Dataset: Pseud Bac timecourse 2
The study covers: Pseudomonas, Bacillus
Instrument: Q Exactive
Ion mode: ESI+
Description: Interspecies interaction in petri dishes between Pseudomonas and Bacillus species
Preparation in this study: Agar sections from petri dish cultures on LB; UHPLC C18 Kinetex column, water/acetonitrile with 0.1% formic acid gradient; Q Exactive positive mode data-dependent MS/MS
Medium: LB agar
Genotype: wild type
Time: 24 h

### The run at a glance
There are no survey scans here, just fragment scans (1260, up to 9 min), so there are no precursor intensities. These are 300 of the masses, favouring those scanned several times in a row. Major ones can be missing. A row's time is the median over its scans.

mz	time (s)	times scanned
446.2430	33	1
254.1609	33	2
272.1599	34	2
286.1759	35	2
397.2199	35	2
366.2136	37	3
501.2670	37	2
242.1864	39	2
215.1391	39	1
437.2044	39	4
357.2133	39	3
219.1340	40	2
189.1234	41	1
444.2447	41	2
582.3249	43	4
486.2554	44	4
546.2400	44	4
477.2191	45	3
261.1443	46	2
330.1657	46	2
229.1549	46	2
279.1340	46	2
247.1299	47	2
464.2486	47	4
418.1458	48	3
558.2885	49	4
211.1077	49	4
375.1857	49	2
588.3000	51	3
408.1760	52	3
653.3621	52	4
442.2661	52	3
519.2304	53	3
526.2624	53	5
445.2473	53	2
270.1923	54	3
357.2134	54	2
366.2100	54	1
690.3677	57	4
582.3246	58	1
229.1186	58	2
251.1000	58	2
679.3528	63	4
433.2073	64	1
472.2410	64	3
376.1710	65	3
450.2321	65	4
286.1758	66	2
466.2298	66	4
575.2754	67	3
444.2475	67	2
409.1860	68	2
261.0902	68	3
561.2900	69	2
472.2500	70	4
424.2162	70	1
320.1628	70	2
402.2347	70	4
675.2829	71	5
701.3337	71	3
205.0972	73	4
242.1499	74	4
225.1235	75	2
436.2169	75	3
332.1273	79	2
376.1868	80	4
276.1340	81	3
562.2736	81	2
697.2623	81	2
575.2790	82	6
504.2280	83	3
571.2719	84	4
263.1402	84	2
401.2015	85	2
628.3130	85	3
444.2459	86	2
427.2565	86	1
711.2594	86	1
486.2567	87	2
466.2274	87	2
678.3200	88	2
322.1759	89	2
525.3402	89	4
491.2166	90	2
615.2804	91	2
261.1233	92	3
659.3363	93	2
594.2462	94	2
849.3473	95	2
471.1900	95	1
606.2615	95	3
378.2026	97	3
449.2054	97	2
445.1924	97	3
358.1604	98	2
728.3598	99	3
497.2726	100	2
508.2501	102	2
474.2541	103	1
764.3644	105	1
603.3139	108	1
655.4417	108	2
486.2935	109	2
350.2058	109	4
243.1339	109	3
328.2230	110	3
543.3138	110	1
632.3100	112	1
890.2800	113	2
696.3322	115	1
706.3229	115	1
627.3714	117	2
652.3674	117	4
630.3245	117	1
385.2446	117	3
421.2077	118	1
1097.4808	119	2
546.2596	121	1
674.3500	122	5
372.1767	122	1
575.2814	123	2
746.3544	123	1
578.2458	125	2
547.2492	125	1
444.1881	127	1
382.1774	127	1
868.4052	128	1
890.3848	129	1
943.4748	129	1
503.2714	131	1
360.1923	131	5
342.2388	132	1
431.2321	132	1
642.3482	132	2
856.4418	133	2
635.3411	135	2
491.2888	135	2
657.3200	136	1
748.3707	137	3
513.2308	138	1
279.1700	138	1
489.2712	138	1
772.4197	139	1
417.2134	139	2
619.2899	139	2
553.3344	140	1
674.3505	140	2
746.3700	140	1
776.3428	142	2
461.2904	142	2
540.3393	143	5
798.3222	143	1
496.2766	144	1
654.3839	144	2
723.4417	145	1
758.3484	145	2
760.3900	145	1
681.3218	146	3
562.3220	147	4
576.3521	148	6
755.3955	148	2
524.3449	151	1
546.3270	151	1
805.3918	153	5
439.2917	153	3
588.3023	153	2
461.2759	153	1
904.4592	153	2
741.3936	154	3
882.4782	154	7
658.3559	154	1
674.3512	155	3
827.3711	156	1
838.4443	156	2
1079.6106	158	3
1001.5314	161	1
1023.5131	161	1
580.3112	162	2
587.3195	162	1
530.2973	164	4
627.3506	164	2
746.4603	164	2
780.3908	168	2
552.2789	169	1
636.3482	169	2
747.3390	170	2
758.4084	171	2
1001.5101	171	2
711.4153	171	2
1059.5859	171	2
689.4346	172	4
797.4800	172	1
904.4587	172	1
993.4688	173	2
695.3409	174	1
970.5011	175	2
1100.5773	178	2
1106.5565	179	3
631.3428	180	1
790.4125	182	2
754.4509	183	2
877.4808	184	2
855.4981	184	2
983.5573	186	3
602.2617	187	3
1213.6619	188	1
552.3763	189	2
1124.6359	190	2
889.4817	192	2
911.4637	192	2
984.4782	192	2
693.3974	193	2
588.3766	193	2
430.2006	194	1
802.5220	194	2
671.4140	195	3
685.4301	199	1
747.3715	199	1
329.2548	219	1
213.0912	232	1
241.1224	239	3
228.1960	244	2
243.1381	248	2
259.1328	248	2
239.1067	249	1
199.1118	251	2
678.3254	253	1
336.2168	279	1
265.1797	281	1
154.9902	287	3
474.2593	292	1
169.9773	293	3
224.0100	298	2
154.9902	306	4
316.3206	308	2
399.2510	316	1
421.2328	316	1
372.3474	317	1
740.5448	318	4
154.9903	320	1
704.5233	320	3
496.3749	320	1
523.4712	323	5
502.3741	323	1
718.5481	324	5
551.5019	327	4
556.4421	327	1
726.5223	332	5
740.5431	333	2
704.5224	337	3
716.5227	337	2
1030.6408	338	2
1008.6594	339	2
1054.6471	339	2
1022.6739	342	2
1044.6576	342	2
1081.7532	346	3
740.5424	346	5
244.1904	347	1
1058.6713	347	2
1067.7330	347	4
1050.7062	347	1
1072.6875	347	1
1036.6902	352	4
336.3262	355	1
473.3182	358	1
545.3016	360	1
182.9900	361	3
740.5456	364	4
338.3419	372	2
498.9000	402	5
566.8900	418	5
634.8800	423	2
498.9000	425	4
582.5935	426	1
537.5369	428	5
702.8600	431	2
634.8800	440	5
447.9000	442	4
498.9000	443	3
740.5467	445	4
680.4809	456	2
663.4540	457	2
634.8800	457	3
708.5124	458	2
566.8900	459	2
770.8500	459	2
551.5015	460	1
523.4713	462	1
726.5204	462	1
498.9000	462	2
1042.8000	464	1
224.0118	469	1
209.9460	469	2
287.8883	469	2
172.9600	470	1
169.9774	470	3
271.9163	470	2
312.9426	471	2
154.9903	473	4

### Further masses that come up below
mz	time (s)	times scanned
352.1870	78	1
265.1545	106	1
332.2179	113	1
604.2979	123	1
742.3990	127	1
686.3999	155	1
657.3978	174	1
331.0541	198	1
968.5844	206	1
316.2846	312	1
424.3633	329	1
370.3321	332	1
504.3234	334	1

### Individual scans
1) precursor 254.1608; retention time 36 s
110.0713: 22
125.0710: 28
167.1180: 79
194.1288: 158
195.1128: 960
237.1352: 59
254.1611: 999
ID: Tentatively Verpacamide A, NC(N)=NCCCC1NC(=O)C2CCCN2C1=O or a related isomer (C11H19N5O2, [M+H]+). Confidence 0.60.
Peak formulas, by exact mass: 254.1611: precursor | 237.1352: C11H17N4O2+ loss of NH3 | 195.1128: C10H15N2O2+ loss of CH5N3 | 194.1288: C10H16N3O+ loss of CH4N2O | 167.1180: C9H15N2O+ loss of C2H5N3O

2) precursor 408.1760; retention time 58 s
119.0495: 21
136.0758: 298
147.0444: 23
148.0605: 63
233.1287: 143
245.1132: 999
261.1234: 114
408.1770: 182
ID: Likely Tyr-Pro-Glu, NC(Cc1ccc(O)cc1)C(=O)N1CCCC1C(=O)NC(CCC(=O)O)C(=O)O or a close isomer (C19H25N3O7, [M+H]+). Confidence 0.77.
Peak formulas, by exact mass: 408.1770: precursor | 261.1234: C14H17N2O3+ | 245.1132: C10H17N2O5+ | 233.1287: C13H17N2O2+ | 148.0605: C5H10NO4+ | 136.0758: C8H10NO+

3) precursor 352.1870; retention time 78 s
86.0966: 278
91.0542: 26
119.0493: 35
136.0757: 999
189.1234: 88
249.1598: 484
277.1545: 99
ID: Tentatively Tyr-Leu-Gly, CC(C)CC(NC(=O)C(N)Cc1ccc(O)cc1)C(=O)NCC(=O)O or a related isomer (C17H25N3O5, [M+H]+). Confidence 0.53.
Candidates for C17H25N3O5 [M+H]+, with the chance of each: Tyr-Leu-Gly, CC(C)CC(NC(=O)C(N)Cc1ccc(O)cc1)C(=O)NCC(=O)O 0.40 | Tyr-Ile-Gly, CCC(C)C(NC(=O)C(N)Cc1ccc(O)cc1)C(=O)NCC(=O)O 0.11 | none of these 0.49
Peak formulas, by exact mass: 277.1545: C15H21N2O3+ loss of C2H5NO2 | 249.1598: C14H21N2O2+ | 189.1234: C8H17N2O3+ | 136.0757: C8H10NO+ | 86.0966: C5H12N+

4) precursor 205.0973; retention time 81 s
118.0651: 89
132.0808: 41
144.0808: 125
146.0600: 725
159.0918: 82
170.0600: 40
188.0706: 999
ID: C11H12N2O2, seen as [M+H]+. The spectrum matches Tryptophan, NC(Cc1c[nH]c2ccccc12)C(=O)O (MSI level 2). The spectrum does not separate it from O=C(O)CNCc1c[nH]c2ccccc12.
Peak formulas, by exact mass: 188.0706: C11H10NO2+ loss of NH3 | 170.0600: C11H8NO+ loss of H2O + NH3 | 159.0918: C10H11N2+ loss of CH2O2 | 146.0600: C9H8NO+ loss of C2H5NO | 144.0808: C10H10N+ loss of CH3NO2 | 132.0808: C9H10N+ loss of C2H3NO2 | 118.0651: C8H8N+ loss of C3H5NO2

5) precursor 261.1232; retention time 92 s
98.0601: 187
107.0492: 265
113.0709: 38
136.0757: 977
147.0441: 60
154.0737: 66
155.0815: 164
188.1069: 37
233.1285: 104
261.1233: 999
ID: Level 2: cyclo(tyrosyl-prolyl) | C14H16N2O3 | [M+H]+ | O=C1C(Cc2ccc(O)cc2)N=C(O)C2CCCN12.
Peak formulas, by exact mass: 261.1233: precursor | 233.1285: C13H17N2O2+ loss of CO | 188.1069: C12H14NO+ loss of C2H3NO2 | 155.0815: C7H11N2O2+ | 147.0441: C9H7O2+ | 136.0757: C8H10NO+ tyrosine immonium | 113.0709: C5H9N2O+ | 107.0492: C7H7O+ hydroxybenzyl | 98.0601: C5H8NO+

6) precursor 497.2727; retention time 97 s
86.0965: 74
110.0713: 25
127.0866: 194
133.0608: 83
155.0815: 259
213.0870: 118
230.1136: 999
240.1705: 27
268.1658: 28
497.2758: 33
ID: Tentatively CCC(C)C(NC(=O)C1CCCN1C(=O)CN)C(=O)N1CCCC1C(=O)NC(CC(N)=O)C(=O)O or a related isomer (C22H36N6O7, [M+H]+). Confidence 0.52.
Peak formulas, by exact mass: 497.2758: precursor | 230.1136: C9H16N3O4+ | 213.0870: C9H13N2O4+ | 155.0815: C7H11N2O2+ | 133.0608: C4H9N2O3+ | 127.0866: C6H11N2O+ | 86.0965: C5H12N+

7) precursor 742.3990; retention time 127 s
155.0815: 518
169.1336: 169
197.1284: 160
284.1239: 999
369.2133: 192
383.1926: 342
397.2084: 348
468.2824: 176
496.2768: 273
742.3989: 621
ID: Tentatively CCC(C)C(NC(=O)C(CCC(=O)O)NC(=O)CNC(=O)C1CCCN1C(=O)C(N)C(C)C)C(=O)NC(C(=O)NC(CCC(=O)O)C(=O)O)C(C)C or a related isomer (C33H55N7O12, [M+H]+). Confidence 0.55.
Peak formulas, by exact mass: 742.3989: precursor | 468.2824: C22H38N5O6+ | 397.2084: C18H29N4O6+ | 383.1926: C17H27N4O6+ | 369.2133: C17H29N4O5+ | 284.1239: C12H18N3O5+ | 197.1284: C10H17N2O2+ | 169.1336: C9H17N2O+ | 155.0815: C7H11N2O2+

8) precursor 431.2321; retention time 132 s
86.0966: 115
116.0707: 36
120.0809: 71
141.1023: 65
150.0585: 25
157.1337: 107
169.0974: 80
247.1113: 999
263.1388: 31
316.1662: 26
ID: Tentatively CCC(C)C(NC(=O)C(C)N)C(=O)N1CCCC1C(=O)NC(CCSC)C(=O)O or a related isomer (C19H34N4O5S, [M+H]+). Confidence 0.51. Likely class: Polypeptides.
Candidates for C19H34N4O5S [M+H]+, with the chance of each: CCC(C)C(NC(=O)C(C)N)C(=O)N1CCCC1C(=O)NC(CCSC)C(=O)O 0.35 | CSCCC(NC(=O)C1CCCN1C(=O)C(CC(C)C)NC(=O)C(C)N)C(=O)O 0.18 | none of these 0.47
Peak formulas, by exact mass: 247.1113: C10H19N2O3S+ | 169.0974: C8H13N2O2+ | 157.1337: C8H17N2O+ | 141.1023: C7H13N2O+ | 120.0809: C8H10N+ | 86.0966: C5H12N+

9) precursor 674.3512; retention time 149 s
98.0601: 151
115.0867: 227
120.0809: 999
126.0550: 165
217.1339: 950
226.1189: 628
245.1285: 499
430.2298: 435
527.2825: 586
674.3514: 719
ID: Likely CC(C)C(NC(=O)C(CO)NC(=O)C(CCC(N)=O)NC(=O)C1CCCN1C(=O)C1CCCN1C(=O)C(N)Cc1ccccc1)C(=O)O or a close isomer (C32H47N7O9, [M+H]+). Confidence 0.75.
Peak formulas, by exact mass: 674.3514: precursor | 527.2825: C23H39N6O8+ | 430.2298: C18H32N5O7+ | 245.1285: C14H17N2O2+ | 226.1189: C10H16N3O3+ | 217.1339: C13H17N2O+ | 126.0550: C6H8NO2+ | 120.0809: C8H10N+ | 115.0867: C5H11N2O+ | 98.0601: C5H8NO+

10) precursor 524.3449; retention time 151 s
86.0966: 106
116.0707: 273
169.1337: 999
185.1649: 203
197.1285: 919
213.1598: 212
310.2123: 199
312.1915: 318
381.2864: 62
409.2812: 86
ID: Tentatively CC(C)CC(NC(=O)C(N)C(C)C)C(=O)N1CCCC1C(=O)NC(C(=O)N1CCCC1C(=O)O)C(C)C or a related isomer (C26H45N5O6, [M+H]+). Confidence 0.59.
Peak formulas, by exact mass: 409.2812: C21H37N4O4+ | 381.2864: C20H37N4O3+ | 312.1915: C15H26N3O4+ | 310.2123: C16H28N3O3+ | 213.1598: C11H21N2O2+ | 197.1285: C10H17N2O2+ | 185.1649: C10H21N2O+ | 169.1337: C9H17N2O+ | 116.0707: C5H10NO2+ | 86.0966: C5H12N+

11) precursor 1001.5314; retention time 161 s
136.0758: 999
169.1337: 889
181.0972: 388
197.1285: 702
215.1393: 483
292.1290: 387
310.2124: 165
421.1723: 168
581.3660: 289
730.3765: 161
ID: Likely CC(C)CC(NC(=O)C(NC(=O)C1CCCN1C(=O)C(CCC(=O)O)NC(=O)C(CCC(N)=O)NC(=O)C(N)Cc1ccc(O)cc1)C(C)C)C(=O)NCC(=O)N1CCCC1C(=O)NC(C(=O)O)C(C)C or a close isomer (C47H72N10O14, [M+H]+). Confidence 0.71.
Peak formulas, by exact mass: 310.2124: C16H28N3O3+ | 292.1290: C14H18N3O4+ | 215.1393: C10H19N2O3+ | 197.1285: C10H17N2O2+ | 181.0972: C9H13N2O2+ | 169.1337: C9H17N2O+ | 136.0758: C8H10NO+

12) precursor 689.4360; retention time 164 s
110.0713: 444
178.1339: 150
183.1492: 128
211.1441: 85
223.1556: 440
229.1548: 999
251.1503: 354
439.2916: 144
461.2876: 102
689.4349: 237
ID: Tentatively CC(C)CC(NC(=O)C1CCCN1C(=O)C(CC(C)C)NC(=O)C1CCCN1C(=O)C(CC(C)C)NC(=O)C(N)Cc1cnc[nH]1)C(=O)O or a related isomer (C34H56N8O7, [M+H]+). Confidence 0.51.
Candidates for C34H56N8O7 [M+H]+, with the chance of each: CC(C)CC(NC(=O)C1CCCN1C(=O)C(CC(C)C)NC(=O)C1CCCN1C(=O)C(CC(C)C)NC(=O)C(N)Cc1cnc[nH]1)C(=O)O 0.31 | CC(C)CC(N)C(=O)NC(Cc1cnc[nH]1)C(=O)NC(CC(C)C)C(=O)N1CCCC1C(=O)NC(CC(C)C)C(=O)N1CCCC1C(=O)O 0.04 | none of these 0.65
Peak formulas, by exact mass: 689.4349: precursor | 461.2876: C23H37N6O4+ | 251.1503: C12H19N4O2+ | 229.1548: C11H21N2O3+ | 223.1556: C11H19N4O+ | 211.1441: C11H19N2O2+ | 183.1492: C10H19N2O+ | 178.1339: C10H16N3+ | 110.0713: C5H8N3+

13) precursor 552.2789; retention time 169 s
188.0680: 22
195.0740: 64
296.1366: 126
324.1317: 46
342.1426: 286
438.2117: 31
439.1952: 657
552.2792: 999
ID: Tentatively CC(C)CC(NC(=O)C1CCCN1C(=O)C(Cc1ccccc1)NC(=O)C1CCCN1C(=O)CN)C(=O)O or a related isomer (C27H39N5O6, [M+Na]+). Confidence 0.52. Likely class: Polypeptides.
Peak formulas, by exact mass: 552.2792: precursor | 439.1952: C21H28N4NaO5+ | 438.2117: C21H29N5NaO4+ | 342.1426: C16H21N3NaO4+ | 324.1317: C16H19N3NaO3+ | 296.1366: C15H19N3NaO2+ | 195.0740: C7H12N2NaO3+

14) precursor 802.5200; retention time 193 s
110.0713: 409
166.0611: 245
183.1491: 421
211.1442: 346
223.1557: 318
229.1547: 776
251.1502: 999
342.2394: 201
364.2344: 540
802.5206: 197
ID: Tentatively CC(C)CC(N)C(=O)NC(Cc1cnc[nH]1)C(=O)NC(CC(C)C)C(=O)N1CCCC1C(=O)NC(CC(C)C)C(=O)N1CCCC1C(=O)NC(CC(C)C)C(=O)O or a related isomer (C40H67N9O8, [M+H]+). Confidence 0.58.
Peak formulas, by exact mass: 802.5206: precursor | 364.2344: C18H30N5O3+ | 251.1502: C12H19N4O2+ | 229.1547: C11H21N2O3+ | 223.1557: C11H19N4O+ | 211.1442: C11H19N2O2+ | 183.1491: C10H19N2O+ | 166.0611: C7H8N3O2+ | 110.0713: C5H8N3+

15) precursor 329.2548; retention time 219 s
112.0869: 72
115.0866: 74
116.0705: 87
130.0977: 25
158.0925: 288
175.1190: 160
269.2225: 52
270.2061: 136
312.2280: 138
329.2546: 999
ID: C16H32N4O3, seen as [M+H]+. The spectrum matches C10:0 N-Acyl Arginine, C(=O)(O)C(CCCN=C(N)N)NC(=O)CCCCCCCCC (MSI level 2).
Peak formulas, by exact mass: 329.2546: precursor | 312.2280: C16H30N3O3+ loss of NH3 | 270.2061: C15H28NO3+ loss of CH5N3 | 269.2225: C15H29N2O2+ loss of CH4N2O | 175.1190: C6H15N4O2+ | 158.0925: C6H12N3O2+ | 130.0977: C5H12N3O+ | 116.0705: C5H10NO2+ | 115.0866: C5H11N2O+ | 112.0869: C5H10N3+

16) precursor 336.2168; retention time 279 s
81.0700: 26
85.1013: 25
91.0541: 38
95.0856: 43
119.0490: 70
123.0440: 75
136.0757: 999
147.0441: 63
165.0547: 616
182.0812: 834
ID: Putatively C10:0 N-Acyl Tyrosine (C19H29NO4, [M+H]+): CCCCCCCCCC(=O)NC(Cc1ccc(O)cc1)C(=O)O.
Peak formulas, by exact mass: 182.0812: C9H12NO3+ | 165.0547: C9H9O3+ | 147.0441: C9H7O2+ | 136.0757: C8H10NO+ tyrosine immonium | 123.0440: C7H7O2+ | 119.0490: C8H7O+ | 95.0856: C7H11+ | 91.0541: C7H7+ benzyl/tropylium | 85.1013: C6H13+ | 81.0700: C6H9+

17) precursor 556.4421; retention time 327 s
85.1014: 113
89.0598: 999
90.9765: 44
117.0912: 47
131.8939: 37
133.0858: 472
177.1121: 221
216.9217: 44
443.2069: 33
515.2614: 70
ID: Tentatively Octaethylene glycol monododecyl ether, CCCCCCCCCCCCOCCOCCOCCOCCOCCOCCOCCOCCO or a related isomer (C28H58O9, [M+NH4]+). Confidence 0.55. Likely class: Organooxygen compounds.
Peak formulas, by exact mass: 177.1121: C8H17O4+ | 133.0858: C6H13O3+ | 117.0912: C6H13O2+ | 89.0598: C4H9O2+ | 85.1014: C6H13+

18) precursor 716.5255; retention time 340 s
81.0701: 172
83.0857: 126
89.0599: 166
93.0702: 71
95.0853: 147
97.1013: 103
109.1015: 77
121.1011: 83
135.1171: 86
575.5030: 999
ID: Fragments are those of a phosphatidylethanolamine. Mass fits PE 34:2, C39H74NO8P, as [M+H]+. Sum composition; the individual chains are not resolved.
Peak formulas, by exact mass: 575.5030: C37H67O4+ | 135.1171: C10H15+ | 121.1011: C9H13+ | 109.1015: C8H13+ | 97.1013: C7H13+ | 95.0853: C7H11+ | 93.0702: C7H9+ | 83.0857: C6H11+ | 81.0701: C6H9+

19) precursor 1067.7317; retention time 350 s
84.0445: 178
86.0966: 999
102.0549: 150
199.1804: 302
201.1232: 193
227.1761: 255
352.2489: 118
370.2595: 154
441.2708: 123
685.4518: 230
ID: [M+NH4]+ of C54H95N7O13: Surfactin D, CC(C)CCCCCCCCCCC1CC(=O)NC(CCC(=O)O)C(=O)NC(CC(C)C)C(=O)NC(CC(C)C)C(=O)NC(C(C)C)C(=O)NC(CC(=O)O)C(=O)NC(CC(C)C)C(=O)NC(CC(C)C)C(=O)O1, or an isomer much like it. Confidence 0.94. Likely class: Peptidomimetics.
Candidates for C54H95N7O13 [M+NH4]+, with the chance of each: Surfactin D, CC(C)CCCCCCCCCCC1CC(=O)NC(CCC(=O)O)C(=O)NC(CC(C)C)C(=O)NC(CC(C)C)C(=O)NC(C(C)C)C(=O)NC(CC(=O)O)C(=O)NC(CC(C)C)C(=O)NC(CC(C)C)C(=O)O1 0.14 | CCCCCCCCCCCCCC1CC(=O)NC(CCC(=O)O)C(=O)NC(CC(C)C)C(=O)NC(CC(C)C)C(=O)NC(C(C)C)C(=O)NC(CC(=O)O)C(=O)NC(CC(C)C)C(=O)NC(CC(C)C)C(=O)O1 (in silico) 0.04 | none of these 0.82
Peak formulas, by exact mass: 227.1761: C12H23N2O2+ | 201.1232: C9H17N2O3+ | 199.1804: C11H23N2O+ | 102.0549: C4H8NO2+ | 86.0966: C5H12N+ | 84.0445: C4H6NO+

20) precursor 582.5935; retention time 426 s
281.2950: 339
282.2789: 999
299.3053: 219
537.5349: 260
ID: Tentatively N-[2-(hexadecanoylamino)ethyl]octadecanamide, CCCCCCCCCCCCCCCCCC(=O)NCCNC(=O)CCCCCCCCCCCCCCC or a related isomer (C36H72N2O2, [M+NH4]+). Confidence 0.65.
Peak formulas, by exact mass: 537.5349: C34H69N2O2+ loss of C2H7N | 299.3053: C18H39N2O+ | 282.2789: C18H36NO+ | 281.2950: C18H37N2+

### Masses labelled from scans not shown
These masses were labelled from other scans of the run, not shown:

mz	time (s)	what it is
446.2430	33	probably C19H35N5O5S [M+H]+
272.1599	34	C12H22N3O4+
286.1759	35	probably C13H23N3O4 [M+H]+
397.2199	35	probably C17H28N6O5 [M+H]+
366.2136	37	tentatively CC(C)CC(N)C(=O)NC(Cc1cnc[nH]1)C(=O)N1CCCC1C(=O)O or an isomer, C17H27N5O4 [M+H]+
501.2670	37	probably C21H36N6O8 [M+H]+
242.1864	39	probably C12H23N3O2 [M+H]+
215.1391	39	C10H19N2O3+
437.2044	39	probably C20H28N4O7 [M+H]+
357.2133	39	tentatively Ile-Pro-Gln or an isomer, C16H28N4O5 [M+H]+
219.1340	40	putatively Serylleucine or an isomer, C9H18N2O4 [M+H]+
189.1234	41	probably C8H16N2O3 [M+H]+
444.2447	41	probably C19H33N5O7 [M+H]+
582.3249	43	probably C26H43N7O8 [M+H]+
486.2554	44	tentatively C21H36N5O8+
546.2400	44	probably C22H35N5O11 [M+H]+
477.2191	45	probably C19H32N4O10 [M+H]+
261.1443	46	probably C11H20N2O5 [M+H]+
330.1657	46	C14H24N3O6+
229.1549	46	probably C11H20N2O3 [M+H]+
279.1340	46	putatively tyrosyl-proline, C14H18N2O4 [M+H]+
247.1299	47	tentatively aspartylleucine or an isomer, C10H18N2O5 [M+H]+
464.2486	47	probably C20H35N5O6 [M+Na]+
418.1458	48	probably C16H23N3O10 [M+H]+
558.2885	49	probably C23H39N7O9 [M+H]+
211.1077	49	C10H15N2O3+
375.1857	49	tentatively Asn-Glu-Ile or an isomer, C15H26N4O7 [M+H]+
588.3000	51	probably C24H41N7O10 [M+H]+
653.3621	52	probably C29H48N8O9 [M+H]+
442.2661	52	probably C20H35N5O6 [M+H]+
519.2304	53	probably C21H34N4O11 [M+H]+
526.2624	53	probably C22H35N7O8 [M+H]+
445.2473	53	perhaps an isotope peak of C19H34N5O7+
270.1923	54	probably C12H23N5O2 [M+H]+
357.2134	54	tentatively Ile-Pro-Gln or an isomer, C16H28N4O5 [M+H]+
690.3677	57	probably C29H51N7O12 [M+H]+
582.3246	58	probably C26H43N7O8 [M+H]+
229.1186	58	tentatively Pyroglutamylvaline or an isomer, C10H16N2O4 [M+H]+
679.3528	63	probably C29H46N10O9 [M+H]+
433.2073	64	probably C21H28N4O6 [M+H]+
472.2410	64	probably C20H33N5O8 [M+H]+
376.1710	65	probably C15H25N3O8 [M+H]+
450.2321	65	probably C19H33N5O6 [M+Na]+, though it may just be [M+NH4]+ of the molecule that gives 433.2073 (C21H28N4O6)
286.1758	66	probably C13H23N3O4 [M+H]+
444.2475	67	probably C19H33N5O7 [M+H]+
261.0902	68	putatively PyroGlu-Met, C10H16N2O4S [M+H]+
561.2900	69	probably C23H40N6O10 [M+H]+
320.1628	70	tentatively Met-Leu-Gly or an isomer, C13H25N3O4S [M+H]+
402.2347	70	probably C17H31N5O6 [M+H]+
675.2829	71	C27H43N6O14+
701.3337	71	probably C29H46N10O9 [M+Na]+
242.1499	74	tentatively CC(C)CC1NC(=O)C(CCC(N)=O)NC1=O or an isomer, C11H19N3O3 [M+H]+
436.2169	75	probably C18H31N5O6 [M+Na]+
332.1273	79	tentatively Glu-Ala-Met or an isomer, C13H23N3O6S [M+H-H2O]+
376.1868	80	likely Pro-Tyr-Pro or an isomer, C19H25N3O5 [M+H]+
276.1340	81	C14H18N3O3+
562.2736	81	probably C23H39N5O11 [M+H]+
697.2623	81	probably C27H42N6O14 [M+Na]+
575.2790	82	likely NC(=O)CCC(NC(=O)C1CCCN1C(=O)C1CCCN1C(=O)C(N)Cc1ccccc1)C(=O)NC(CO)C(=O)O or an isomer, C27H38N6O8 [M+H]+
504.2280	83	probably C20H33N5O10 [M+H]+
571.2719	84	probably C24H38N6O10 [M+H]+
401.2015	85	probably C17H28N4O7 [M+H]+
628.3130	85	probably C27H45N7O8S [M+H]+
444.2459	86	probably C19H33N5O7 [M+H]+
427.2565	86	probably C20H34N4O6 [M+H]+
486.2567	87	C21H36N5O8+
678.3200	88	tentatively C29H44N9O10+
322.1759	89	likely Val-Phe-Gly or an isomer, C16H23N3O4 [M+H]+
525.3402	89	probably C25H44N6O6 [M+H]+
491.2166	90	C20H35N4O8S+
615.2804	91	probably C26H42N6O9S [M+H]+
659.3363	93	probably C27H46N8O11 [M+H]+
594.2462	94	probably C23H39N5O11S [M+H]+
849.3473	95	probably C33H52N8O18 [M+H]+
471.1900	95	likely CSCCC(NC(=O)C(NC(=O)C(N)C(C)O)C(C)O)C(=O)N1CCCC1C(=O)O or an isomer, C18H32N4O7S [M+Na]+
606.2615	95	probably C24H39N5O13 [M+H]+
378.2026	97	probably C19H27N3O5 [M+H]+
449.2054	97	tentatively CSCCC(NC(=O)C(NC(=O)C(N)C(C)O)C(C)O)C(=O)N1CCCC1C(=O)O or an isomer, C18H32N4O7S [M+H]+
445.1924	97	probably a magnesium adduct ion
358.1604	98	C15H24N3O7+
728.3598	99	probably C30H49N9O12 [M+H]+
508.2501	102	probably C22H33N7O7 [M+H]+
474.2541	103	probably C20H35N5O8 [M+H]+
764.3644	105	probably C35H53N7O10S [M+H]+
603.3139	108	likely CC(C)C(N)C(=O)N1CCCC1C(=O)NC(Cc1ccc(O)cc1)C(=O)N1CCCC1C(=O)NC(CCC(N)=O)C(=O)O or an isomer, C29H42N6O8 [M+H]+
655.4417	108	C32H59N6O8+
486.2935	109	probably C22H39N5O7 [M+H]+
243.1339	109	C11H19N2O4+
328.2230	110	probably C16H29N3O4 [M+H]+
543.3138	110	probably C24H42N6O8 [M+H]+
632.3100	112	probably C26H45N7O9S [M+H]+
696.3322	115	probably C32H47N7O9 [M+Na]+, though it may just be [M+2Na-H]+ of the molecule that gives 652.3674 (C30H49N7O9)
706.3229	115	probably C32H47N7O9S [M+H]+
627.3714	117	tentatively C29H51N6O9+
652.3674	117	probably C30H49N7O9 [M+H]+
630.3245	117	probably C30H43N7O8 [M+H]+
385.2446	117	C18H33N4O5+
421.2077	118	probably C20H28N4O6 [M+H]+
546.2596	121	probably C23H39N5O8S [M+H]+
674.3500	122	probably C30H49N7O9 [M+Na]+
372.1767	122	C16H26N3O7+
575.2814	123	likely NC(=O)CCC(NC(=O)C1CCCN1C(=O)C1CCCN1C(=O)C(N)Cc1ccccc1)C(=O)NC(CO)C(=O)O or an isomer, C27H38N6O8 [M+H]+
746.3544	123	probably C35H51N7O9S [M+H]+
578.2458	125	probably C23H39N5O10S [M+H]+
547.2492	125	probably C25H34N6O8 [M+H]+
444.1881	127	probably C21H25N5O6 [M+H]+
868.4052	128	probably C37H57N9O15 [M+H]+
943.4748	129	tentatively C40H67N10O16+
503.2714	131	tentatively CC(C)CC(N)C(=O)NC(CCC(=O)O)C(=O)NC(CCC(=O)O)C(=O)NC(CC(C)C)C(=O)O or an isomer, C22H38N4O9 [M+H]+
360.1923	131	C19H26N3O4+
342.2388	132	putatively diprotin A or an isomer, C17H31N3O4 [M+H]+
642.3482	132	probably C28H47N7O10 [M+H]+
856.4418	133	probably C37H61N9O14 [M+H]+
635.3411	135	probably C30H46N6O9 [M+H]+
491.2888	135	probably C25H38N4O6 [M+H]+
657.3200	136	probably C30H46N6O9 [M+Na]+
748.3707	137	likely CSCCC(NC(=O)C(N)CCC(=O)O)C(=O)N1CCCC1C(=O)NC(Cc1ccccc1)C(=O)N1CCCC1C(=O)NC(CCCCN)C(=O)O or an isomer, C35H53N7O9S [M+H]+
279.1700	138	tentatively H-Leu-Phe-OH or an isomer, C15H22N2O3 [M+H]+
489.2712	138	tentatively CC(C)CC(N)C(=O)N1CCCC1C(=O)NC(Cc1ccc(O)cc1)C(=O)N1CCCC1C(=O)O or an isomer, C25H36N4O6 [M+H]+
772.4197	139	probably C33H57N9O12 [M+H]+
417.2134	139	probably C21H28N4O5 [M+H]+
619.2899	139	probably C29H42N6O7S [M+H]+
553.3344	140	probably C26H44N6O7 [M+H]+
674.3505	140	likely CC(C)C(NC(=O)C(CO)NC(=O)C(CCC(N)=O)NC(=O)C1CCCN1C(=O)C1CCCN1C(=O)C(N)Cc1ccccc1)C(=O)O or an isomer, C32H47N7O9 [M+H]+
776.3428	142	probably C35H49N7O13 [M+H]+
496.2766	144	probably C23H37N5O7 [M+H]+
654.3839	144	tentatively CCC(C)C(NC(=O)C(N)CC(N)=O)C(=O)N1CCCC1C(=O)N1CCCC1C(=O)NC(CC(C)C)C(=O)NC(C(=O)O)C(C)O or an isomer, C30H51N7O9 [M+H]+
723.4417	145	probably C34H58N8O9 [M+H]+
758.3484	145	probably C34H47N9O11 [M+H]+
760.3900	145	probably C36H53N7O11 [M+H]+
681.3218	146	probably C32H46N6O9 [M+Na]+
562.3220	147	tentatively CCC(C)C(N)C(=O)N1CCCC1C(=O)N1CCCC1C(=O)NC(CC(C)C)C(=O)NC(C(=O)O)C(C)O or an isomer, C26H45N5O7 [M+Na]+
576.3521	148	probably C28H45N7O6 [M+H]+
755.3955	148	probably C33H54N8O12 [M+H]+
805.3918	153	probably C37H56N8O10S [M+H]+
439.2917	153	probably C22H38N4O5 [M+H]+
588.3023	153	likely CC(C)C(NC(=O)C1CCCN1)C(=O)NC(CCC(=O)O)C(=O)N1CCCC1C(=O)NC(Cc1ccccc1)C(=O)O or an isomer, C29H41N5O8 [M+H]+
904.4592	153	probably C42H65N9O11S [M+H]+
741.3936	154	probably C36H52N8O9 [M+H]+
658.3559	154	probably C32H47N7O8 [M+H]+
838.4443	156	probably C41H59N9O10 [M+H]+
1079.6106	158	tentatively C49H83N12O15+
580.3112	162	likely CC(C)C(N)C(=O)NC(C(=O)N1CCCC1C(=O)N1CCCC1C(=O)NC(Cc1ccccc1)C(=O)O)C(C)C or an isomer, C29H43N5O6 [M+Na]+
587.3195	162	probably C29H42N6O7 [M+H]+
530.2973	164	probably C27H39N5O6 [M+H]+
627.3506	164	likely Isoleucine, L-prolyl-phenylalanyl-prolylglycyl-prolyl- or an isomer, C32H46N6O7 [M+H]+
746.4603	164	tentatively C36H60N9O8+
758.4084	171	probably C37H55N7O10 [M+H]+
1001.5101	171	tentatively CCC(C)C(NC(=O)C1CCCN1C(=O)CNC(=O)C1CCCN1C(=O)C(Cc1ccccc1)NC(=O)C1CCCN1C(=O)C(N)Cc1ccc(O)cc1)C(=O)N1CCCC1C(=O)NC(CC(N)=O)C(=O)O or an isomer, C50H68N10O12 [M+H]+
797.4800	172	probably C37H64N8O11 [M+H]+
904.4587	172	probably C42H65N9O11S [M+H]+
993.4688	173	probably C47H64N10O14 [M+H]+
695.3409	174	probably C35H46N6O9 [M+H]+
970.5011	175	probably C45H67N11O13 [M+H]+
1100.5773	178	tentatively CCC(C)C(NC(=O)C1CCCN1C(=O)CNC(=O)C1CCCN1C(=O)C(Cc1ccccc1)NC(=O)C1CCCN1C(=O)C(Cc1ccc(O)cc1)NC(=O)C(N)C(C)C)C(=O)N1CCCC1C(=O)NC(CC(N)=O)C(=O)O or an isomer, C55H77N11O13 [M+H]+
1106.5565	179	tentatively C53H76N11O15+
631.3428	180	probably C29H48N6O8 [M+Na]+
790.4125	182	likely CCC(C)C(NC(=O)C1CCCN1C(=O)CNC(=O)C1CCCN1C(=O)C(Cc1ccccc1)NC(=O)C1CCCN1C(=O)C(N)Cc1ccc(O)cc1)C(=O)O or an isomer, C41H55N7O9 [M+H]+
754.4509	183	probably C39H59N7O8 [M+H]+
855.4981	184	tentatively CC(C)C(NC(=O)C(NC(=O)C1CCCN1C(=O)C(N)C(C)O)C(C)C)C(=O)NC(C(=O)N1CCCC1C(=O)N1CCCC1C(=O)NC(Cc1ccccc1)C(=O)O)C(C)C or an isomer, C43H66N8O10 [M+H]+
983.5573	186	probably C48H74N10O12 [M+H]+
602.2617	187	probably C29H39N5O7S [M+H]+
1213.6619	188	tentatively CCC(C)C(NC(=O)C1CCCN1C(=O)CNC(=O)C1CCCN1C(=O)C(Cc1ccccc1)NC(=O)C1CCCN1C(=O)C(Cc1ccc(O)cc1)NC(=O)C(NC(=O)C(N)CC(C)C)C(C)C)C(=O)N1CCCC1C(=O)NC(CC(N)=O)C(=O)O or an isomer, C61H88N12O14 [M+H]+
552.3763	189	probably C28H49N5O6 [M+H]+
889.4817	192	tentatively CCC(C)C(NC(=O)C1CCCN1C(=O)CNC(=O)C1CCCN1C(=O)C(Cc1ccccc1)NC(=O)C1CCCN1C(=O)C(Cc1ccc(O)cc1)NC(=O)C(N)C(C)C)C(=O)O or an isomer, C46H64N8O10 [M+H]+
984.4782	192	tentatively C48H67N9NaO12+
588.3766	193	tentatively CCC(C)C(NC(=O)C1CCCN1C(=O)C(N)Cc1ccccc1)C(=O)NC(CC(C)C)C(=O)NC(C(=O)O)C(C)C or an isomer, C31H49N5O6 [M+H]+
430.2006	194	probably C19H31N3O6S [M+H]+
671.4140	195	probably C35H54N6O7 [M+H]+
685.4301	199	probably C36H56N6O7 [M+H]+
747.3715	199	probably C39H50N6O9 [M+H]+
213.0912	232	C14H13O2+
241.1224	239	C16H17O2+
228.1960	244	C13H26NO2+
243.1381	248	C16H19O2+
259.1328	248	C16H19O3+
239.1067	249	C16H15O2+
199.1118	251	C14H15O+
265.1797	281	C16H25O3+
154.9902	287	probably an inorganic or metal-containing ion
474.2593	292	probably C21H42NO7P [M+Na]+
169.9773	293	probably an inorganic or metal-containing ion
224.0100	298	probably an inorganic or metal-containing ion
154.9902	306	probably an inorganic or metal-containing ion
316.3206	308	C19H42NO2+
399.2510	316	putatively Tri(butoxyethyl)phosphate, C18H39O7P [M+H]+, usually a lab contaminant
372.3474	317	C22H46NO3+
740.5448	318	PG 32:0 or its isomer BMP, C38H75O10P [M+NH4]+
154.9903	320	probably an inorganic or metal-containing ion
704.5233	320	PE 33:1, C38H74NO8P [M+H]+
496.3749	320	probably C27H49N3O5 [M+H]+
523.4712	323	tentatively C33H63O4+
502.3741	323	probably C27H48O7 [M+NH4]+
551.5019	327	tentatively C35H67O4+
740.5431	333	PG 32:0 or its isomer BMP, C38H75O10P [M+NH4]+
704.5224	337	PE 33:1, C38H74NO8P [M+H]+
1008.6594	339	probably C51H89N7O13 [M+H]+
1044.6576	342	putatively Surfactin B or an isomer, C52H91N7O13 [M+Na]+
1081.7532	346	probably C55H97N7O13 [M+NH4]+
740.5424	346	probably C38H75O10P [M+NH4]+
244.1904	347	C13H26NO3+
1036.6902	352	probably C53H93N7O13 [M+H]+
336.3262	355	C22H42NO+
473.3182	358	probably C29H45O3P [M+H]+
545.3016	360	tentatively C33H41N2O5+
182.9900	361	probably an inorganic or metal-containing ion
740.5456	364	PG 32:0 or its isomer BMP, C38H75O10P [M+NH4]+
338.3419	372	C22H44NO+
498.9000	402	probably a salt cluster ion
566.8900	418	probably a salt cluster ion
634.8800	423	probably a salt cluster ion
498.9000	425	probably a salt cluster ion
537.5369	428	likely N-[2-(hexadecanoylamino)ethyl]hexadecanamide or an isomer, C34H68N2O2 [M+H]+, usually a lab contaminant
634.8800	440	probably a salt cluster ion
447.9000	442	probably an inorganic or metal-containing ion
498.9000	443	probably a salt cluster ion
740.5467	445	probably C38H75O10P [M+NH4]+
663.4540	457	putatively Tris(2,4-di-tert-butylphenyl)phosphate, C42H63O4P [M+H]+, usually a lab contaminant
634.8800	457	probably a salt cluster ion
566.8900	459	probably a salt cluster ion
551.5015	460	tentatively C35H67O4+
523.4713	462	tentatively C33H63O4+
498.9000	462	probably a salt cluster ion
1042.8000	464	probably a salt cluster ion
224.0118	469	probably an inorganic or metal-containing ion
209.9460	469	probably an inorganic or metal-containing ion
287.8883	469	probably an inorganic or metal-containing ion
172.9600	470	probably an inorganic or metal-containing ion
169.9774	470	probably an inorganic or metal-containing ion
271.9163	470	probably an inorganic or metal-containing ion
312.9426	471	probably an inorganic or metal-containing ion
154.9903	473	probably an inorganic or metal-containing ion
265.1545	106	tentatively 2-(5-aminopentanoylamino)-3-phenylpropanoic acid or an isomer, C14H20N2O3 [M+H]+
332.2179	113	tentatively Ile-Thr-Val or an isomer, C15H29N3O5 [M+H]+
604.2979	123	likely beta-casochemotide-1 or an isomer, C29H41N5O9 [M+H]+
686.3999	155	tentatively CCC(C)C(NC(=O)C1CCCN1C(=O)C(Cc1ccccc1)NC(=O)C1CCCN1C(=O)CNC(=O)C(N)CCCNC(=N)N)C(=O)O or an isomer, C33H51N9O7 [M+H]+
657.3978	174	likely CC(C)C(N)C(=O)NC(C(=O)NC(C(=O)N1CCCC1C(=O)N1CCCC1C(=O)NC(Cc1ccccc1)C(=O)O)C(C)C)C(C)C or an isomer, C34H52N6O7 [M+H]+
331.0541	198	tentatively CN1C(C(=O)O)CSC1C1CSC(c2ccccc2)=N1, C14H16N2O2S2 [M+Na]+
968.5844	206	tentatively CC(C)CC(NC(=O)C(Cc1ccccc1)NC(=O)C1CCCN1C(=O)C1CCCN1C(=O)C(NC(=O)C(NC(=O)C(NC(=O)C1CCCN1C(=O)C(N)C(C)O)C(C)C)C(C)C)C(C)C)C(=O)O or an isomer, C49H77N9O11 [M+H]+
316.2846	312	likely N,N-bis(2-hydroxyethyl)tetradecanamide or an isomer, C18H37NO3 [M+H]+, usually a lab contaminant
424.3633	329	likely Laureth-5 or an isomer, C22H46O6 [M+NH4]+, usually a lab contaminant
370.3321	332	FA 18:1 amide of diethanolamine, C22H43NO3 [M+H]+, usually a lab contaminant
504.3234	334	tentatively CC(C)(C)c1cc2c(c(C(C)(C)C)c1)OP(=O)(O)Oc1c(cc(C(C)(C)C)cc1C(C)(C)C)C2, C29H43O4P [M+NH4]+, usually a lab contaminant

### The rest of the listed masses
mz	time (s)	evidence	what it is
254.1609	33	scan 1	tentatively Verpacamide A or an isomer, C11H19N5O2 [M+H]+
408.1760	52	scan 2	likely Tyr-Pro-Glu or an isomer, C19H25N3O7 [M+H]+
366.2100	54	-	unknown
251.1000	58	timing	probably [M+Na]+ of the molecule that gives 229.1186 (tentatively Pyroglutamylvaline or an isomer)
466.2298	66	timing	probably [M+Na]+ of the molecule that gives 444.2475 (C19H33N5O7)
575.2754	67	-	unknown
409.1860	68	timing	probably [2M+H]+ of the molecule that gives 205.0972 (putatively Tryptophan or an isomer)
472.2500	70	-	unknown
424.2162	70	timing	probably [M+Na]+ of the molecule that gives 402.2347 (C17H31N5O6)
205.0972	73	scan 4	putatively Tryptophan or an isomer, C11H12N2O2 [M+H]+
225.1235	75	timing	probably [M+H-NH3]+ of the molecule that gives 242.1499 (tentatively CC(C)CC1NC(=O)C(CCC(N)=O)NC1=O or an isomer)
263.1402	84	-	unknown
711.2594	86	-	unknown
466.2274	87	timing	probably [M+Na]+ of the molecule that gives 444.2459 (C19H33N5O7)
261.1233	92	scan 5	putatively cyclo(tyrosyl-prolyl), C14H16N2O3 [M+H]+
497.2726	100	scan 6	tentatively CCC(C)C(NC(=O)C1CCCN1C(=O)CN)C(=O)N1CCCC1C(=O)NC(CC(N)=O)C(=O)O or an isomer, C22H36N6O7 [M+H]+
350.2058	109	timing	probably [M+Na]+ of the molecule that gives 328.2230 (C16H29N3O4)
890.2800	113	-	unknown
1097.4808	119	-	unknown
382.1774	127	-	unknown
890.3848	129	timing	probably [M+Na]+ of the molecule that gives 868.4052 (C37H57N9O15)
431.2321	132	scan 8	tentatively CCC(C)C(NC(=O)C(C)N)C(=O)N1CCCC1C(=O)NC(CCSC)C(=O)O or an isomer, C19H34N4O5S [M+H]+
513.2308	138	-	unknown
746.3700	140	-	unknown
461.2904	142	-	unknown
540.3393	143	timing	probably [M+H]+ of the molecule that gives 562.3220 (C26H45N5O7)
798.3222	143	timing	probably [M+Na]+ of the molecule that gives 776.3428 (C35H49N7O13)
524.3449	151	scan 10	tentatively CC(C)CC(NC(=O)C(N)C(C)C)C(=O)N1CCCC1C(=O)NC(C(=O)N1CCCC1C(=O)O)C(C)C or an isomer, C26H45N5O6 [M+H]+
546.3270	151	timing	probably [M+Na]+ of the molecule that gives 524.3449 (C26H45N5O6)
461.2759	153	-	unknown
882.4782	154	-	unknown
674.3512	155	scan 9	likely CC(C)C(NC(=O)C(CO)NC(=O)C(CCC(N)=O)NC(=O)C1CCCN1C(=O)C1CCCN1C(=O)C(N)Cc1ccccc1)C(=O)O or an isomer, C32H47N7O9 [M+H]+
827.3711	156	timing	probably [M+Na]+ of the molecule that gives 805.3918 (C37H56N8O10S)
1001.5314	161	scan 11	likely CC(C)CC(NC(=O)C(NC(=O)C1CCCN1C(=O)C(CCC(=O)O)NC(=O)C(CCC(N)=O)NC(=O)C(N)Cc1ccc(O)cc1)C(C)C)C(=O)NCC(=O)N1CCCC1C(=O)NC(C(=O)O)C(C)C or an isomer, C47H72N10O14 [M+H]+
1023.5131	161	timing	probably [M+Na]+ of the molecule that gives 1001.5314 (C47H72N10O14)
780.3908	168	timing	probably [M+Na]+ of the molecule that gives 758.4084 (C37H55N7O10)
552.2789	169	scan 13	tentatively CC(C)CC(NC(=O)C1CCCN1C(=O)C(Cc1ccccc1)NC(=O)C1CCCN1C(=O)CN)C(=O)O or an isomer, C27H39N5O6 [M+Na]+
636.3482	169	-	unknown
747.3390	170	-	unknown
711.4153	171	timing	probably [M+Na]+ of the molecule that gives 689.4346 (C34H56N8O7)
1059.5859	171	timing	probably [2M+H]+ of the molecule that gives 552.2789 (C27H39N5O6)
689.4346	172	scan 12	tentatively CC(C)CC(NC(=O)C1CCCN1C(=O)C(CC(C)C)NC(=O)C1CCCN1C(=O)C(CC(C)C)NC(=O)C(N)Cc1cnc[nH]1)C(=O)O or an isomer, C34H56N8O7 [M+H]+
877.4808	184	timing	probably [M+Na]+ of the molecule that gives 855.4981 (C43H66N8O10)
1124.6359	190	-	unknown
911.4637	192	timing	probably [M+Na]+ of the molecule that gives 889.4817 (C46H64N8O10)
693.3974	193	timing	probably [M+Na]+ of the molecule that gives 671.4140 (C35H54N6O7)
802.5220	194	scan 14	tentatively CC(C)CC(N)C(=O)NC(Cc1cnc[nH]1)C(=O)NC(CC(C)C)C(=O)N1CCCC1C(=O)NC(CC(C)C)C(=O)N1CCCC1C(=O)NC(CC(C)C)C(=O)O or an isomer, C40H67N9O8 [M+H]+
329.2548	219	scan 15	putatively C10:0 N-Acyl Arginine, C16H32N4O3 [M+H]+
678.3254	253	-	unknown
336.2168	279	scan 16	putatively C10:0 N-Acyl Tyrosine, C19H29NO4 [M+H]+
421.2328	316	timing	probably [M+Na]+ of the molecule that gives 399.2510 (putatively Tri(butoxyethyl)phosphate), usually a lab contaminant
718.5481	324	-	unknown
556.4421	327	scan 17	tentatively Octaethylene glycol monododecyl ether or an isomer, C28H58O9 [M+NH4]+, usually a lab contaminant
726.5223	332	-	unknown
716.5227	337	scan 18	PE 34:2, C39H74NO8P [M+H]+
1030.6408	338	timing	probably [M+Na]+ of the molecule that gives 1008.6594 (C51H89N7O13)
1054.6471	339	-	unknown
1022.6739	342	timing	probably [M+H]+ of the molecule that gives 1044.6576 (putatively Surfactin B or an isomer)
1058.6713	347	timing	probably [M+Na]+ of the molecule that gives 1036.6902 (C53H93N7O13)
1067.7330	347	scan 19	Surfactin D or an isomer, C54H95N7O13 [M+NH4]+
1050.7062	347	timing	probably [M+H]+ of the molecule that gives 1067.7330 (Surfactin D or an isomer)
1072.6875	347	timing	probably [M+Na]+ of the molecule that gives 1067.7330 (Surfactin D or an isomer)
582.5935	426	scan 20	tentatively N-[2-(hexadecanoylamino)ethyl]octadecanamide or an isomer, C36H72N2O2 [M+NH4]+, usually a lab contaminant
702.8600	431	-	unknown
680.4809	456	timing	probably [M+NH4]+ of the molecule that gives 663.4540 (putatively Tris(2,4-di-tert-butylphenyl)phosphate), usually a lab contaminant
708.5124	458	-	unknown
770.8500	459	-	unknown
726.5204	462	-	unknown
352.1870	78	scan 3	tentatively Tyr-Leu-Gly or an isomer, C17H25N3O5 [M+H]+
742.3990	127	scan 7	tentatively CCC(C)C(NC(=O)C(CCC(=O)O)NC(=O)CNC(=O)C1CCCN1C(=O)C(N)C(C)C)C(=O)NC(C(=O)NC(CCC(=O)O)C(=O)O)C(C)C or an isomer, C33H55N7O12 [M+H]+

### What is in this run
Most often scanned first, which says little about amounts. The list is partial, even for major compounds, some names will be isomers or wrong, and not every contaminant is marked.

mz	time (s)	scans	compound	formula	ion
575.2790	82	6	likely NC(=O)CCC(NC(=O)C1CCCN1C(=O)C1CCCN1C(=O)C(N)Cc1ccccc1)C(=O)NC(CO)C(=O)O or an isomer	C27H38N6O8	[M+H]+
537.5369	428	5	likely N-[2-(hexadecanoylamino)ethyl]hexadecanamide or an isomer, usually a lab contaminant	C34H68N2O2	[M+H]+
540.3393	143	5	tentatively CCC(C)C(N)C(=O)N1CCCC1C(=O)N1CCCC1C(=O)NC(CC(C)C)C(=O)NC(C(=O)O)C(C)O or an isomer	C26H45N5O7	probably [M+H]+
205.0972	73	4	putatively Tryptophan or an isomer	C11H12N2O2	[M+H]+
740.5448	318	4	PG 32:0 or its isomer BMP	C38H75O10P	[M+NH4]+
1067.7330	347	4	Surfactin D or an isomer	C54H95N7O13	[M+NH4]+
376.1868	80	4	likely Pro-Tyr-Pro or an isomer	C19H25N3O5	[M+H]+
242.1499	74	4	tentatively CC(C)CC1NC(=O)C(CCC(N)=O)NC1=O or an isomer	C11H19N3O3	[M+H]+
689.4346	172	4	tentatively CC(C)CC(NC(=O)C1CCCN1C(=O)C(CC(C)C)NC(=O)C1CCCN1C(=O)C(CC(C)C)NC(=O)C(N)Cc1cnc[nH]1)C(=O)O or an isomer	C34H56N8O7	[M+H]+
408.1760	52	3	likely Tyr-Pro-Glu or an isomer	C19H25N3O7	[M+H]+
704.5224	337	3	PE 33:1	C38H74NO8P	[M+H]+
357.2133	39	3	tentatively Ile-Pro-Gln or an isomer	C16H28N4O5	[M+H]+
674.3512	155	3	likely CC(C)C(NC(=O)C(CO)NC(=O)C(CCC(N)=O)NC(=O)C1CCCN1C(=O)C1CCCN1C(=O)C(N)Cc1ccccc1)C(=O)O or an isomer	C32H47N7O9	[M+H]+
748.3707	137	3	likely CSCCC(NC(=O)C(N)CCC(=O)O)C(=O)N1CCCC1C(=O)NC(Cc1ccccc1)C(=O)N1CCCC1C(=O)NC(CCCCN)C(=O)O or an isomer	C35H53N7O9S	[M+H]+
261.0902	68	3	putatively PyroGlu-Met	C10H16N2O4S	[M+H]+
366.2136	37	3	tentatively CC(C)CC(N)C(=O)NC(Cc1cnc[nH]1)C(=O)N1CCCC1C(=O)O or an isomer	C17H27N5O4	[M+H]+
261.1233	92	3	putatively cyclo(tyrosyl-prolyl)	C14H16N2O3	[M+H]+
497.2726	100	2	tentatively CCC(C)C(NC(=O)C1CCCN1C(=O)CN)C(=O)N1CCCC1C(=O)NC(CC(N)=O)C(=O)O or an isomer	C22H36N6O7	[M+H]+
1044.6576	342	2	putatively Surfactin B or an isomer	C52H91N7O13	[M+Na]+
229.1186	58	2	tentatively Pyroglutamylvaline or an isomer	C10H16N2O4	[M+H]+
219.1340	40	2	putatively Serylleucine or an isomer	C9H18N2O4	[M+H]+
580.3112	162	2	likely CC(C)C(N)C(=O)NC(C(=O)N1CCCC1C(=O)N1CCCC1C(=O)NC(Cc1ccccc1)C(=O)O)C(C)C or an isomer	C29H43N5O6	[M+Na]+
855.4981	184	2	tentatively CC(C)C(NC(=O)C(NC(=O)C1CCCN1C(=O)C(N)C(C)O)C(C)C)C(=O)NC(C(=O)N1CCCC1C(=O)N1CCCC1C(=O)NC(Cc1ccccc1)C(=O)O)C(C)C or an isomer	C43H66N8O10	[M+H]+
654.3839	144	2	tentatively CCC(C)C(NC(=O)C(N)CC(N)=O)C(=O)N1CCCC1C(=O)N1CCCC1C(=O)NC(CC(C)C)C(=O)NC(C(=O)O)C(C)O or an isomer	C30H51N7O9	[M+H]+
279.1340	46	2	putatively tyrosyl-proline	C14H18N2O4	[M+H]+
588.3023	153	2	likely CC(C)C(NC(=O)C1CCCN1)C(=O)NC(CCC(=O)O)C(=O)N1CCCC1C(=O)NC(Cc1ccccc1)C(=O)O or an isomer	C29H41N5O8	[M+H]+
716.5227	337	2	PE 34:2	C39H74NO8P	[M+H]+
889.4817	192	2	tentatively CCC(C)C(NC(=O)C1CCCN1C(=O)CNC(=O)C1CCCN1C(=O)C(Cc1ccccc1)NC(=O)C1CCCN1C(=O)C(Cc1ccc(O)cc1)NC(=O)C(N)C(C)C)C(=O)O or an isomer	C46H64N8O10	[M+H]+
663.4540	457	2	putatively Tris(2,4-di-tert-butylphenyl)phosphate, usually a lab contaminant	C42H63O4P	[M+H]+
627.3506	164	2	likely Isoleucine, L-prolyl-phenylalanyl-prolylglycyl-prolyl- or an isomer	C32H46N6O7	[M+H]+
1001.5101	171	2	tentatively CCC(C)C(NC(=O)C1CCCN1C(=O)CNC(=O)C1CCCN1C(=O)C(Cc1ccccc1)NC(=O)C1CCCN1C(=O)C(N)Cc1ccc(O)cc1)C(=O)N1CCCC1C(=O)NC(CC(N)=O)C(=O)O or an isomer	C50H68N10O12	[M+H]+
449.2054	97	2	tentatively CSCCC(NC(=O)C(NC(=O)C(N)C(C)O)C(C)O)C(=O)N1CCCC1C(=O)O or an isomer	C18H32N4O7S	[M+H]+
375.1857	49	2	tentatively Asn-Glu-Ile or an isomer	C15H26N4O7	[M+H]+
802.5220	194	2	tentatively CC(C)CC(N)C(=O)NC(Cc1cnc[nH]1)C(=O)NC(CC(C)C)C(=O)N1CCCC1C(=O)NC(CC(C)C)C(=O)N1CCCC1C(=O)NC(CC(C)C)C(=O)O or an isomer	C40H67N9O8	[M+H]+
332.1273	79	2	tentatively Glu-Ala-Met or an isomer	C13H23N3O6S	[M+H-H2O]+
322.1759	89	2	likely Val-Phe-Gly or an isomer	C16H23N3O4	[M+H]+
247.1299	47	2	tentatively aspartylleucine or an isomer	C10H18N2O5	[M+H]+
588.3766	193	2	tentatively CCC(C)C(NC(=O)C1CCCN1C(=O)C(N)Cc1ccccc1)C(=O)NC(CC(C)C)C(=O)NC(C(=O)O)C(C)C or an isomer	C31H49N5O6	[M+H]+
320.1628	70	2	tentatively Met-Leu-Gly or an isomer	C13H25N3O4S	[M+H]+
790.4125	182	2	likely CCC(C)C(NC(=O)C1CCCN1C(=O)CNC(=O)C1CCCN1C(=O)C(Cc1ccccc1)NC(=O)C1CCCN1C(=O)C(N)Cc1ccc(O)cc1)C(=O)O or an isomer	C41H55N7O9	[M+H]+
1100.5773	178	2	tentatively CCC(C)C(NC(=O)C1CCCN1C(=O)CNC(=O)C1CCCN1C(=O)C(Cc1ccccc1)NC(=O)C1CCCN1C(=O)C(Cc1ccc(O)cc1)NC(=O)C(N)C(C)C)C(=O)N1CCCC1C(=O)NC(CC(N)=O)C(=O)O or an isomer	C55H77N11O13	[M+H]+
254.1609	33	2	tentatively Verpacamide A or an isomer	C11H19N5O2	[M+H]+
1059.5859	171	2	tentatively CC(C)CC(NC(=O)C1CCCN1C(=O)C(Cc1ccccc1)NC(=O)C1CCCN1C(=O)CN)C(=O)O or an isomer	C27H39N5O6	probably [2M+H]+
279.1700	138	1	tentatively H-Leu-Phe-OH or an isomer	C15H22N2O3	[M+H]+
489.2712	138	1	tentatively CC(C)CC(N)C(=O)N1CCCC1C(=O)NC(Cc1ccc(O)cc1)C(=O)N1CCCC1C(=O)O or an isomer	C25H36N4O6	[M+H]+
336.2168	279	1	putatively C10:0 N-Acyl Tyrosine	C19H29NO4	[M+H]+
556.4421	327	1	tentatively Octaethylene glycol monododecyl ether or an isomer, usually a lab contaminant	C28H58O9	[M+NH4]+
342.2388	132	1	putatively diprotin A or an isomer	C17H31N3O4	[M+H]+
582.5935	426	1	tentatively N-[2-(hexadecanoylamino)ethyl]octadecanamide or an isomer, usually a lab contaminant	C36H72N2O2	[M+NH4]+
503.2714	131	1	tentatively CC(C)CC(N)C(=O)NC(CCC(=O)O)C(=O)NC(CCC(=O)O)C(=O)NC(CC(C)C)C(=O)O or an isomer	C22H38N4O9	[M+H]+
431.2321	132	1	tentatively CCC(C)C(NC(=O)C(C)N)C(=O)N1CCCC1C(=O)NC(CCSC)C(=O)O or an isomer	C19H34N4O5S	[M+H]+
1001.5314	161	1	likely CC(C)CC(NC(=O)C(NC(=O)C1CCCN1C(=O)C(CCC(=O)O)NC(=O)C(CCC(N)=O)NC(=O)C(N)Cc1ccc(O)cc1)C(C)C)C(=O)NCC(=O)N1CCCC1C(=O)NC(C(=O)O)C(C)C or an isomer	C47H72N10O14	[M+H]+
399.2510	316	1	putatively Tri(butoxyethyl)phosphate, usually a lab contaminant	C18H39O7P	[M+H]+
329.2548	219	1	putatively C10:0 N-Acyl Arginine	C16H32N4O3	[M+H]+
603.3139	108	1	likely CC(C)C(N)C(=O)N1CCCC1C(=O)NC(Cc1ccc(O)cc1)C(=O)N1CCCC1C(=O)NC(CCC(N)=O)C(=O)O or an isomer	C29H42N6O8	[M+H]+
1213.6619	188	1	tentatively CCC(C)C(NC(=O)C1CCCN1C(=O)CNC(=O)C1CCCN1C(=O)C(Cc1ccccc1)NC(=O)C1CCCN1C(=O)C(Cc1ccc(O)cc1)NC(=O)C(NC(=O)C(N)CC(C)C)C(C)C)C(=O)N1CCCC1C(=O)NC(CC(N)=O)C(=O)O or an isomer	C61H88N12O14	[M+H]+
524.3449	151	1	tentatively CC(C)CC(NC(=O)C(N)C(C)C)C(=O)N1CCCC1C(=O)NC(C(=O)N1CCCC1C(=O)O)C(C)C or an isomer	C26H45N5O6	[M+H]+
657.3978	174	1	likely CC(C)C(N)C(=O)NC(C(=O)NC(C(=O)N1CCCC1C(=O)N1CCCC1C(=O)NC(Cc1ccccc1)C(=O)O)C(C)C)C(C)C or an isomer	C34H52N6O7	[M+H]+
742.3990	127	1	tentatively CCC(C)C(NC(=O)C(CCC(=O)O)NC(=O)CNC(=O)C1CCCN1C(=O)C(N)C(C)C)C(=O)NC(C(=O)NC(CCC(=O)O)C(=O)O)C(C)C or an isomer	C33H55N7O12	[M+H]+
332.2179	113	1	tentatively Ile-Thr-Val or an isomer	C15H29N3O5	[M+H]+
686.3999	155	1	tentatively CCC(C)C(NC(=O)C1CCCN1C(=O)C(Cc1ccccc1)NC(=O)C1CCCN1C(=O)CNC(=O)C(N)CCCNC(=N)N)C(=O)O or an isomer	C33H51N9O7	[M+H]+
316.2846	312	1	likely N,N-bis(2-hydroxyethyl)tetradecanamide or an isomer, usually a lab contaminant	C18H37NO3	[M+H]+
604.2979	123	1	likely beta-casochemotide-1 or an isomer	C29H41N5O9	[M+H]+
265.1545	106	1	tentatively 2-(5-aminopentanoylamino)-3-phenylpropanoic acid or an isomer	C14H20N2O3	[M+H]+
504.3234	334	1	tentatively CC(C)(C)c1cc2c(c(C(C)(C)C)c1)OP(=O)(O)Oc1c(cc(C(C)(C)C)cc1C(C)(C)C)C2, usually a lab contaminant	C29H43O4P	[M+NH4]+
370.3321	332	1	FA 18:1 amide of diethanolamine, usually a lab contaminant	C22H43NO3	[M+H]+
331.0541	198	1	tentatively CN1C(C(=O)O)CSC1C1CSC(c2ccccc2)=N1	C14H16N2O2S2	[M+Na]+
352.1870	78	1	tentatively Tyr-Leu-Gly or an isomer	C17H25N3O5	[M+H]+
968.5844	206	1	tentatively CC(C)CC(NC(=O)C(Cc1ccccc1)NC(=O)C1CCCN1C(=O)C1CCCN1C(=O)C(NC(=O)C(NC(=O)C(NC(=O)C1CCCN1C(=O)C(N)C(C)O)C(C)C)C(C)C)C(C)C)C(=O)O or an isomer	C49H77N9O11	[M+H]+
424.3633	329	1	likely Laureth-5 or an isomer, usually a lab contaminant	C22H46O6	[M+NH4]+